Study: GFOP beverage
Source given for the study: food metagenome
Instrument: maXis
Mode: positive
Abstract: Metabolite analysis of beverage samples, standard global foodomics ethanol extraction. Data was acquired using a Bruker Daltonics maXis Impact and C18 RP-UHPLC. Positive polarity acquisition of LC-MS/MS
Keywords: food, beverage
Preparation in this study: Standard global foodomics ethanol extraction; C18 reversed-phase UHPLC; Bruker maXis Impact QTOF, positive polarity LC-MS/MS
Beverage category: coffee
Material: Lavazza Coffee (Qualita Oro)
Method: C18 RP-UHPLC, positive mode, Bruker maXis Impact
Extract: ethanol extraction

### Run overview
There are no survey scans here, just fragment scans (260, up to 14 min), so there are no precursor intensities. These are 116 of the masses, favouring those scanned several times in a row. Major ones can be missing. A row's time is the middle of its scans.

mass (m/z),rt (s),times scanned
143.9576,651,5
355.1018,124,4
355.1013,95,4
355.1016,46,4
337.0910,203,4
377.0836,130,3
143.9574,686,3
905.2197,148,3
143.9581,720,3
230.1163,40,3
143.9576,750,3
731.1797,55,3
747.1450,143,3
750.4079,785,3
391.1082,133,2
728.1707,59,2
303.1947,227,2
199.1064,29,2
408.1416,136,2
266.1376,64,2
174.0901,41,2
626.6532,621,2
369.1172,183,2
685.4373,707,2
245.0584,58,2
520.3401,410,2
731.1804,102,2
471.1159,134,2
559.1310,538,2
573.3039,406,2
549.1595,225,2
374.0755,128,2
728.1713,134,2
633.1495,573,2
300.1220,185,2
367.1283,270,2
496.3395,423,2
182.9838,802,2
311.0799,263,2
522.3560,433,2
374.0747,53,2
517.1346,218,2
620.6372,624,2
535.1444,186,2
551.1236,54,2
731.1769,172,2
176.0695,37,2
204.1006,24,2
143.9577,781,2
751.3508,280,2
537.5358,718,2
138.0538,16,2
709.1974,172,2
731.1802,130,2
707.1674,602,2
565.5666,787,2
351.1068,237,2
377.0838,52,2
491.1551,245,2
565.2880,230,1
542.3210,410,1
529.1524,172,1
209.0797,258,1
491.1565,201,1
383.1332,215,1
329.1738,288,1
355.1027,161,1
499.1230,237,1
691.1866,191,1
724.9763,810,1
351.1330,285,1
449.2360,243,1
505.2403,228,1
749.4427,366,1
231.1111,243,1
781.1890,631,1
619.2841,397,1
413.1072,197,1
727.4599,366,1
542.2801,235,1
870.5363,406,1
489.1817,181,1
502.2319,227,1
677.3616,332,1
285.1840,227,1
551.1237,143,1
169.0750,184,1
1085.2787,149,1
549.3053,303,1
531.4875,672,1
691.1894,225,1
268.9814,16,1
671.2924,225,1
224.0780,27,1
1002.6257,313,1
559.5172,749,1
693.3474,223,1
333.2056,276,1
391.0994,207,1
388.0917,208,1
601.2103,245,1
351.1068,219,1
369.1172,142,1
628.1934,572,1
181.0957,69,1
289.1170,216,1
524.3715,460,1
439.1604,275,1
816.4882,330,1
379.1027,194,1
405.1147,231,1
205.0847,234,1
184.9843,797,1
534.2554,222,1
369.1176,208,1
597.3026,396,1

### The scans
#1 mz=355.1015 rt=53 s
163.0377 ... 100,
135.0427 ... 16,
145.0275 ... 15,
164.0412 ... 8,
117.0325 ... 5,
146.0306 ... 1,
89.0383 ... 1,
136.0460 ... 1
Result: Fragments: 145.0275 C9H5O2+, 135.0427 C8H7O2+, 117.0325 C8H5O+. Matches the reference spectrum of Chlorogenic Acid. Formula C16H18O9, ion [M+H]+, structure c1cc(C=CC(=O)OC2CC(O)(C(=O)O)CC(O)C2O)cc(O)c1O. The isomer Cryptochlorogenic acid (O=C(C=Cc1ccc(O)c(O)c1)OC1C(O)CC(O)(C(=O)O)CC1O) fits about as well.

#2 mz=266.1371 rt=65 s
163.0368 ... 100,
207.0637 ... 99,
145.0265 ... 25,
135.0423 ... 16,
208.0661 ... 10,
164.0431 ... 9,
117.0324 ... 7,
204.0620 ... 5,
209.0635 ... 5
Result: Fragments: 207.0637 C11H11O4+, 145.0265 C9H5O2+, 135.0423 C8H7O2+. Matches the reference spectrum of Caffeoylcholine. Formula C14H20NO4, ion [M]+, structure C[N+](C)(C)CCOC(=O)C=Cc1ccc(O)c(O)c1.

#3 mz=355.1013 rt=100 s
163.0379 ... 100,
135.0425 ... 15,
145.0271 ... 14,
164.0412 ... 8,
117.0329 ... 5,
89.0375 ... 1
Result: Neutral formula C16H18O9 ([M+H]+); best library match Chlorogenic Acid, SMILES O=C(C=Cc1ccc(O)c(O)c1)OC1CC(O)(C(=O)O)CC(O)C1O. Alternative with the same formula: Cryptochlorogenic acid (O=C(C=Cc1ccc(O)c(O)c1)OC1C(O)CC(O)(C(=O)O)CC1O).

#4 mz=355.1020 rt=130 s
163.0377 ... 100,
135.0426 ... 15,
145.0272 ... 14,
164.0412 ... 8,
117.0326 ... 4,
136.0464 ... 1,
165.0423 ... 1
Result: Assigned ions: 145.0272 C9H5O2+, 135.0426 C8H7O2+, 117.0326 C8H5O+. Neutral formula C16H18O9 ([M+H]+); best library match Chlorogenic Acid, SMILES C1(O)CC(O)(C(=O)O)CC(OC(=O)C=Cc2ccc(O)c(O)c2)C1O. Ambiguous: Cryptochlorogenic acid (O=C(C=Cc1ccc(O)c(O)c1)OC1C(O)CC(O)(C(=O)O)CC1O) fits too.

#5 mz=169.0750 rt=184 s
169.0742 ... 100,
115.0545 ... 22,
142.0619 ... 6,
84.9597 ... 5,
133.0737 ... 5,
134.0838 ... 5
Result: [M+H]+ of C11H8N2; a weak lead is Norharman, c1ccc2c(c1)[nH]c1cnccc12 or something close to it. Confidence 0.53.
Structure candidates for C11H8N2 [M+H]+, most likely first: Norharman, c1ccc2c(c1)[nH]c1cnccc12, p=26%; something else, p=74%

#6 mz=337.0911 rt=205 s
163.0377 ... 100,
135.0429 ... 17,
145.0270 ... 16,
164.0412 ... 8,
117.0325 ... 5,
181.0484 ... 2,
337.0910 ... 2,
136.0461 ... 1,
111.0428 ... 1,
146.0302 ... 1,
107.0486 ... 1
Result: Fragments: 145.0270 C9H5O2+, 135.0429 C8H7O2+, 117.0325 C8H5O+. Likely formula C16H16O8 ([M+H]+, ion C16H17O8+). Confidence 0.81. Class: Cinnamic acids and derivatives.
Structure candidates for C16H16O8 [M+H]+, most likely first: Dactylifric acid, O=C(C=Cc1ccc(O)c(O)c1)OC1C=C(C(=O)O)CC(O)C1O, p=14%; 3-Caffeoylquinic acid lactone, O=C(C=Cc1ccc(O)c(O)c1)OC1CC2(O)CC(OC2=O)C1O, p=9%; 4-o-caffeoylshikimic acid, O=C(C=Cc1ccc(O)c(O)c1)OC1C(O)C=C(C(=O)O)CC1O, p=7%; O=C(C=Cc1ccc(O)c(O)c1)OC12CC(O)C(O)C(C1)OC2=O, p=5%; something else, p=65%

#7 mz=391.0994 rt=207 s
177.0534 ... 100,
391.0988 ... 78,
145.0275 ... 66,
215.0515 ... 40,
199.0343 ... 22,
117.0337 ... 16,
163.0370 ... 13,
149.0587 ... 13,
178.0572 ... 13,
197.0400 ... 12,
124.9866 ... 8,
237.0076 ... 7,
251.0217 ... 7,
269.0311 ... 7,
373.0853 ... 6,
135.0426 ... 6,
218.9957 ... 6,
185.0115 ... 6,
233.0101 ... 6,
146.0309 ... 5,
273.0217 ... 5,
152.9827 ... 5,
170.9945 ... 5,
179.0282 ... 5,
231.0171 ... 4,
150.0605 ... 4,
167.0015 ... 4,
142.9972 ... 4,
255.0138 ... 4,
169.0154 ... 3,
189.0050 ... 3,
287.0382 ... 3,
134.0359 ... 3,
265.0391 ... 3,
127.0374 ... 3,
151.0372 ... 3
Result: Assigned ions: 177.0534 C10H9O3+, 145.0275 C9H5O2+. [M+Na]+ of C17H20O9; best candidate, uncertain: 3-O-Feruloylquinic acid, COc1cc(C=CC(=O)OC2CC(O)(C(=O)O)CC(O)C2O)ccc1O. Confidence 0.68.
Structure candidates for C17H20O9 [M+Na]+, most likely first: 3-O-Feruloylquinic acid, COc1cc(C=CC(=O)OC2CC(O)(C(=O)O)CC(O)C2O)ccc1O, p=68%; 4-Feruloylquinic acid, COc1cc(C=CC(=O)OC2C(O)CC(O)(C(=O)O)CC2O)ccc1O, p=9%; something else, p=23%

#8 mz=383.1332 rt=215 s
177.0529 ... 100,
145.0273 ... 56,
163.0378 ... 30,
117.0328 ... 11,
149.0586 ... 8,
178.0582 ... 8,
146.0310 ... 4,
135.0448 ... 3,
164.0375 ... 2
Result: Fragment formulas: 177.0529 C10H9O3+, 149.0586 C9H9O2+, 145.0273 C9H5O2+, 117.0328 C8H5O+. [M+H]+ of C18H22O9; a weak lead is Methyl 3-O-feruloylquinate, COC(=O)C1(O)CC(O)C(O)C(OC(=O)C=Cc2ccc(O)c(OC)c2)C1 or something close to it. Confidence 0.52.
Structure candidates for C18H22O9 [M+H]+, most likely first: Methyl 3-O-feruloylquinate, COC(=O)C1(O)CC(O)C(O)C(OC(=O)C=Cc2ccc(O)c(OC)c2)C1, p=20%; COC(=O)C1(O)CC(O)C(OC(=O)C=Cc2ccc(O)c(OC)c2)C(O)C1, p=11%; something else, p=69%

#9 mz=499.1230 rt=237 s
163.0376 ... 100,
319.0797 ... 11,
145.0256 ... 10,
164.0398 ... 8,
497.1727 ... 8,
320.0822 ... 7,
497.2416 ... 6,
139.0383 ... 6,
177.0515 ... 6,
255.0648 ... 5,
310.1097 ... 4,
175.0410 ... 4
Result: Fragment formulas: 319.0797 C16H15O7+, 145.0256 C9H5O2+, 139.0383 C7H7O3+. [M+H-H2O]+ of C25H24O12; best candidate, uncertain: Isochlorogenic acid A, O=C(C=Cc1ccc(O)c(O)c1)OC1CC(O)(C(=O)O)CC(OC(=O)C=Cc2ccc(O)c(O)c2)C1O. Confidence 0.62.
Structure candidates, most likely first: Isochlorogenic acid A, O=C(C=Cc1ccc(O)c(O)c1)OC1CC(O)(C(=O)O)CC(OC(=O)C=Cc2ccc(O)c(O)c2)C1O as [M+H-H2O]+, p=62%; 3,4-di-O-caffeoylquinic acid, O=C(C=Cc1ccc(O)c(O)c1)OC1CC(O)(C(=O)O)CC(O)C1OC(=O)C=Cc1ccc(O)c(O)c1 as [M+H-H2O]+, p=6%; Cynarin, O=C(C=Cc1ccc(O)c(O)c1)OC1CC(OC(=O)C=Cc2ccc(O)c(O)c2)(C(=O)O)CC(O)C1O as [M+H-H2O]+, p=6%; 3,4-Dicaffeoyl-1,5-quinolactone, O=C(C=Cc1ccc(O)c(O)c1)OC1CC2(O)CC(OC2=O)C1OC(=O)C=Cc1ccc(O)c(O)c1 as [M+H]+, p=5%; something else, p=21%

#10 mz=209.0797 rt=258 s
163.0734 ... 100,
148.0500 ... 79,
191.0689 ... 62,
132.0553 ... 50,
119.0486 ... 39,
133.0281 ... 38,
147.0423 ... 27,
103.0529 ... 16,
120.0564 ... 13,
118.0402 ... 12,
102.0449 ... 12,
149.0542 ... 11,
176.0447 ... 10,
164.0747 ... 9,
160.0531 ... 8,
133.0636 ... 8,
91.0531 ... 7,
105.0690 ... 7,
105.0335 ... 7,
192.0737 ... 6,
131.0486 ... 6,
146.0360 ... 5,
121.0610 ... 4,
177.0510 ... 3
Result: Assigned ions: 191.0689 C11H11O3+, 163.0734 C10H11O2+, 147.0423 C9H7O2+, 133.0281 C8H5O2+, 119.0486 C8H7O+, 103.0529 C8H7+. Putatively 3,4-Dimethoxycinnamic acid (C11H12O4, [M+H]+): COc1ccc(C=CC(=O)O)cc1OC

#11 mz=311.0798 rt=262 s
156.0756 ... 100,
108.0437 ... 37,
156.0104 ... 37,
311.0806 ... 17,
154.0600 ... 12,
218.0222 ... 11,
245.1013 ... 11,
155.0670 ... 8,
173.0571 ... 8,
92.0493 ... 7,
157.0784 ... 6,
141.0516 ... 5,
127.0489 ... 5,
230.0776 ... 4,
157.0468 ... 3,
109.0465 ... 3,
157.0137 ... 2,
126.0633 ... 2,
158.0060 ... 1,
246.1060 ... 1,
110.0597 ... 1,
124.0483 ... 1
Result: [M+H]+ of C12H14N4O4S, probably Sulfadimethoxine, COc1cc(NS(=O)(=O)c2ccc(N)cc2)nc(OC)n1. Confidence 0.79.
Structure candidates for C12H14N4O4S [M+H]+, most likely first: Sulfadimethoxine, COc1cc(NS(=O)(=O)c2ccc(N)cc2)nc(OC)n1, p=79%; sulphamoprine, COc1cc(OC)nc(NS(=O)(=O)c2ccc(N)cc2)n1, p=9%; Sulfadoxine, COc1ncnc(NS(=O)(=O)c2ccc(N)cc2)c1OC, p=5%; something else, p=7%

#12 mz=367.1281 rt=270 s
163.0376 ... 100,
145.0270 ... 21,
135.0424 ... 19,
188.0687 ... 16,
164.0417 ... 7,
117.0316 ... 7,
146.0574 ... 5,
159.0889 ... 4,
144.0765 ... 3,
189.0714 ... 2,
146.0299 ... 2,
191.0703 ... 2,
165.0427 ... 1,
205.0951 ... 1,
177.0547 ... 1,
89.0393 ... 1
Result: Fragment formulas: 188.0687 C11H10NO2+, 145.0270 C9H5O2+, 135.0424 C8H7O2+. Level 2: N-Caffeoyltryptophan | C20H18N2O5 | [M+H]+ | c1ccc2c(CC(NC(=O)C=Cc3ccc(O)c(O)c3)C(=O)O)c[nH]c2c1

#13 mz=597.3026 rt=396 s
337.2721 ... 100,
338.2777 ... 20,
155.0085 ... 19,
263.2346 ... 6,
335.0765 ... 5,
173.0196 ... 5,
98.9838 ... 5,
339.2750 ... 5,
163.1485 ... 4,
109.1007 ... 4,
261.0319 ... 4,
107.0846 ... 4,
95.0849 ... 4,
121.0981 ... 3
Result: Assigned ions: 337.2721 C21H37O3+, 155.0085 C3H8O5P+. A weak lead: LPI 18:2, C27H49O12P, [M+H]+. Confidence 0.67.

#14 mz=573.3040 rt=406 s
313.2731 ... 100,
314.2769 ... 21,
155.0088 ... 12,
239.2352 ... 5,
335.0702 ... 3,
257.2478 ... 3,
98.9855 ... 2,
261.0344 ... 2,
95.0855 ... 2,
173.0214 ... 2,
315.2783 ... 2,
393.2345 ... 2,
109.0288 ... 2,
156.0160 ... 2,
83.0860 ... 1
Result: Assigned product ions: 313.2731 C19H37O3+, 155.0088 C3H8O5P+. Probably LPI 16:0, C25H49O12P, as [M+H]+. Confidence 0.90.

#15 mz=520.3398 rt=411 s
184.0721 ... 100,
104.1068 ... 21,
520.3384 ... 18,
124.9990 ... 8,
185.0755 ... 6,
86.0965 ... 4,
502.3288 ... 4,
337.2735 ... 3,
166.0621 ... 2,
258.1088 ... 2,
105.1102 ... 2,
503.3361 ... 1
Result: Assigned product ions: 184.0721 C5H15NO4P+, 104.1068 C5H14NO+. Fragments are those of a lysophosphatidylcholine. Mass fits LPC 18:2, C26H50NO7P, as [M+H]+.

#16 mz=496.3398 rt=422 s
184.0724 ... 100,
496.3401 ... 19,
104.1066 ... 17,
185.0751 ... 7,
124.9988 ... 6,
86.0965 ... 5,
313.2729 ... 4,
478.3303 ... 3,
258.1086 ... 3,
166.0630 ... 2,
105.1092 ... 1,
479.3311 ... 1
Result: [M+H]+ of LPC 16:0, C24H50NO7P (rule-based lipid annotation).

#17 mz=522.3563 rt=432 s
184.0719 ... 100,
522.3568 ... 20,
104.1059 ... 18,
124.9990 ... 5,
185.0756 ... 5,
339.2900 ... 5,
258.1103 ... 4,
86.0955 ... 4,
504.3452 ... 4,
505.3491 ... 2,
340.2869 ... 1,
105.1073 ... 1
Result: Peaks explained: 184.0719 C5H15NO4P+, 124.9990 C2H6O4P+, 104.1059 C5H14NO+. Lipid: LPC 18:1 (C26H52NO7P, [M+H]+).

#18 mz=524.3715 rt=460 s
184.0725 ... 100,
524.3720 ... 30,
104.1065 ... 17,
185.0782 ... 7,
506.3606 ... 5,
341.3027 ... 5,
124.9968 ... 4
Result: Assigned ions: 506.3606 C26H53NO6P+, 104.1065 C5H14NO+. Lipid: LPC 18:0 (C26H54NO7P, [M+H]+).

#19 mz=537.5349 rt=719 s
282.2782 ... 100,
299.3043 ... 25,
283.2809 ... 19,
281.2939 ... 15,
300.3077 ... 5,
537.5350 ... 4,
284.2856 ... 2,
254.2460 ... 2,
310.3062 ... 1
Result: Assigned ions: 299.3043 C18H39N2O+, 282.2782 C18H36NO+. [M+H]+ of C34H68N2O2; a weak lead is N-[2-(hexadecanoylamino)ethyl]hexadecanamide, CCCCCCCCCCCCCCCC(=O)NCCNC(=O)CCCCCCCCCCCCCCC or something close to it. Confidence 0.68.

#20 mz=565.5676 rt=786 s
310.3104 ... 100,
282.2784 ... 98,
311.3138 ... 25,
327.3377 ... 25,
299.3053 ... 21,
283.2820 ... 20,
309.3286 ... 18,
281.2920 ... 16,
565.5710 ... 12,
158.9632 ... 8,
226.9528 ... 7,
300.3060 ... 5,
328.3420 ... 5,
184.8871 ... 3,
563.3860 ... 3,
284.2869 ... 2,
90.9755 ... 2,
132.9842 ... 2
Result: Fragments: 310.3104 C20H40NO+, 282.2784 C18H36NO+. [M+H]+ of C36H72N2O2; a weak lead is N-[2-(hexadecanoylamino)ethyl]octadecanamide, CCCCCCCCCCCCCCCCCC(=O)NCCNC(=O)CCCCCCCCCCCCCCC or something close to it. Confidence 0.52.
Structure candidates for C36H72N2O2 [M+H]+, most likely first: N-[2-(hexadecanoylamino)ethyl]octadecanamide, CCCCCCCCCCCCCCCCCC(=O)NCCNC(=O)CCCCCCCCCCCCCCC, p=46%; something else, p=54%

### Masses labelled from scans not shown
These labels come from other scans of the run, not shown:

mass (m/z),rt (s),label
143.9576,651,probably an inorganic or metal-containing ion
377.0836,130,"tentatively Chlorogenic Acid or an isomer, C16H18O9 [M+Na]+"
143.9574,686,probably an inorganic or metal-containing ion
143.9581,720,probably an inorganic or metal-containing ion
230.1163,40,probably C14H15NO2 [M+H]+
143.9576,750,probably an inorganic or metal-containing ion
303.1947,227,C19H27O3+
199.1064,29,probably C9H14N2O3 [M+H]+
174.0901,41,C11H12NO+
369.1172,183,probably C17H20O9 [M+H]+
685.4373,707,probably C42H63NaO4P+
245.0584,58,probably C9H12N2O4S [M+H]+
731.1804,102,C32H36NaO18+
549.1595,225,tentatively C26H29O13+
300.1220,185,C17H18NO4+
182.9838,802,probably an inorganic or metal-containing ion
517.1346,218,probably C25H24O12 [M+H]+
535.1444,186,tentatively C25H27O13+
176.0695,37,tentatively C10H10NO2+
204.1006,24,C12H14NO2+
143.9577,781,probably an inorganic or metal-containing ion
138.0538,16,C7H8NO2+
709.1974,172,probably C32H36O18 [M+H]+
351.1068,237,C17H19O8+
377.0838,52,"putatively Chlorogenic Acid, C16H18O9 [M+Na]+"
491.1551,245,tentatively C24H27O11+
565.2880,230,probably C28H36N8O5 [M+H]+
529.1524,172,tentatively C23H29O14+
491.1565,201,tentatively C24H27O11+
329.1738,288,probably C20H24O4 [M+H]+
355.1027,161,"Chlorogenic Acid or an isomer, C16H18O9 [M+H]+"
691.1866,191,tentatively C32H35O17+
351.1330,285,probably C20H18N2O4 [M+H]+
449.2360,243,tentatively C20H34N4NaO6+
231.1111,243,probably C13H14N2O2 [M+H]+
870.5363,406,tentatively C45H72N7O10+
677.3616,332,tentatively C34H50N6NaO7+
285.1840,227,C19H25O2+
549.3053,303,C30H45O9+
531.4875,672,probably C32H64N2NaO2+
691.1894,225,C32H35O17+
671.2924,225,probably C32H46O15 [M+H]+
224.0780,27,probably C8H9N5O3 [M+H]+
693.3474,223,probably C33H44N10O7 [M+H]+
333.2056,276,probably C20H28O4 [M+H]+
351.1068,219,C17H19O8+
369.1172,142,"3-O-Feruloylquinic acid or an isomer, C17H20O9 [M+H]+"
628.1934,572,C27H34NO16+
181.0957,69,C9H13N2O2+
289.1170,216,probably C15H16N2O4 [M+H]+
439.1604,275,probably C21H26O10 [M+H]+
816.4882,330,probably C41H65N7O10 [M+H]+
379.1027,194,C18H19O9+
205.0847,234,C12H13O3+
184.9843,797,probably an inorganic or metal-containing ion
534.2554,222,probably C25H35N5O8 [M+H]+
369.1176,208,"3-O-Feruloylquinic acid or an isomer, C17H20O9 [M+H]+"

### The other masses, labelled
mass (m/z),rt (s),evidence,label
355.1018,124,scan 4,"putatively Chlorogenic Acid or an isomer, C16H18O9 [M+H]+"
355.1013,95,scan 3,"putatively Chlorogenic Acid or an isomer, C16H18O9 [M+H]+"
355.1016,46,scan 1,"putatively Chlorogenic Acid or an isomer, C16H18O9 [M+H]+"
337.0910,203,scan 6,probably C16H16O8 [M+H]+
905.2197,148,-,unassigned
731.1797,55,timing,probably [2M+Na]+ of the molecule that gives 377.0838 (putatively Chlorogenic Acid)
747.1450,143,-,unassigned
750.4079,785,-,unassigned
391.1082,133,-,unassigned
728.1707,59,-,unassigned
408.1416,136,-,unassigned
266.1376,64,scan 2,"putatively Caffeoylcholine, C14H20NO4 [M]+"
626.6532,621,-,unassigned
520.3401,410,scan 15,"LPC 18:2, C26H50NO7P [M+H]+"
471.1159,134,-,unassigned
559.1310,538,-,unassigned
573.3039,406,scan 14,"likely LPI 16:0, C25H49O12P [M+H]+"
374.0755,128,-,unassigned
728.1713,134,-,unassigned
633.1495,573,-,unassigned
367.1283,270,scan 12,"putatively N-Caffeoyltryptophan, C20H18N2O5 [M+H]+"
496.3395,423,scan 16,"LPC 16:0, C24H50NO7P [M+H]+"
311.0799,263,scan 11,"likely Sulfadimethoxine, C12H14N4O4S [M+H]+, often an added standard"
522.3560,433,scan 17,"LPC 18:1, C26H52NO7P [M+H]+"
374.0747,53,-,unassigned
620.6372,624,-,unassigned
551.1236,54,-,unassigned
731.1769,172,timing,probably [M+Na]+ of the molecule that gives 709.1974 (C32H36O18)
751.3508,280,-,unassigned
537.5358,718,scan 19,"tentatively N-[2-(hexadecanoylamino)ethyl]hexadecanamide or an isomer, C34H68N2O2 [M+H]+, usually a lab contaminant"
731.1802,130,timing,probably [2M+Na]+ of the molecule that gives 377.0836 (tentatively Chlorogenic Acid or an isomer)
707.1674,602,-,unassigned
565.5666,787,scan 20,"tentatively N-[2-(hexadecanoylamino)ethyl]octadecanamide or an isomer, C36H72N2O2 [M+H]+, usually a lab contaminant"
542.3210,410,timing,probably [M+Na]+ of the molecule that gives 520.3401 (LPC 18:2)
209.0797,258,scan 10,"putatively 3,4-Dimethoxycinnamic acid, C11H12O4 [M+H]+"
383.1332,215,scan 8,"tentatively Methyl 3-O-feruloylquinate or an isomer, C18H22O9 [M+H]+"
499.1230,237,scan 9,"tentatively Isochlorogenic acid A, C25H24O12 [M+H-H2O]+"
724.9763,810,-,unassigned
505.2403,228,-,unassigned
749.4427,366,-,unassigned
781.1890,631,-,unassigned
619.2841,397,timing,probably [M+Na]+ of the molecule that gives 597.3026 (tentatively LPI 18:2)
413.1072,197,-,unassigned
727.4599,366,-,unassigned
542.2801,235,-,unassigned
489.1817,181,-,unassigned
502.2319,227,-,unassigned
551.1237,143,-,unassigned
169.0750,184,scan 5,"tentatively Norharman or an isomer, C11H8N2 [M+H]+"
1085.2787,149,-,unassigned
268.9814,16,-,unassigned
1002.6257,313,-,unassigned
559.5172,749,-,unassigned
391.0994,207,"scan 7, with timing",probably [M+Na]+ of the molecule that gives 369.1176 (3-O-Feruloylquinic acid or an isomer)
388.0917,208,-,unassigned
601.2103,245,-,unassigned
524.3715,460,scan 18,"LPC 18:0, C26H54NO7P [M+H]+"
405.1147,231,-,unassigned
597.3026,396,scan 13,"tentatively LPI 18:2, C27H49O12P [M+H]+"

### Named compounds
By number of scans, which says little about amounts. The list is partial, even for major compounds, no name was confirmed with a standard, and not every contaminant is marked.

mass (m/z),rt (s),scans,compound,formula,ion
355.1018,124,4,putatively Chlorogenic Acid or an isomer,C16H18O9,[M+H]+
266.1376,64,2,putatively Caffeoylcholine,C14H20NO4,[M]+
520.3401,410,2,LPC 18:2,C26H50NO7P,[M+H]+
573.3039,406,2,likely LPI 16:0,C25H49O12P,[M+H]+
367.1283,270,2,putatively N-Caffeoyltryptophan,C20H18N2O5,[M+H]+
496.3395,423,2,LPC 16:0,C24H50NO7P,[M+H]+
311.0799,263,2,"likely Sulfadimethoxine, often an added standard",C12H14N4O4S,[M+H]+
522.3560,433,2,LPC 18:1,C26H52NO7P,[M+H]+
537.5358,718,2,"tentatively N-[2-(hexadecanoylamino)ethyl]hexadecanamide or an isomer, usually a lab contaminant",C34H68N2O2,[M+H]+
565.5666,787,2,"tentatively N-[2-(hexadecanoylamino)ethyl]octadecanamide or an isomer, usually a lab contaminant",C36H72N2O2,[M+H]+
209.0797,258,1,"putatively 3,4-Dimethoxycinnamic acid",C11H12O4,[M+H]+
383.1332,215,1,tentatively Methyl 3-O-feruloylquinate or an isomer,C18H22O9,[M+H]+
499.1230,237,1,tentatively Isochlorogenic acid A,C25H24O12,[M+H-H2O]+
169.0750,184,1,tentatively Norharman or an isomer,C11H8N2,[M+H]+
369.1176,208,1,3-O-Feruloylquinic acid or an isomer,C17H20O9,[M+H]+
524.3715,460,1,LPC 18:0,C26H54NO7P,[M+H]+
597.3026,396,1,tentatively LPI 18:2,C27H49O12P,[M+H]+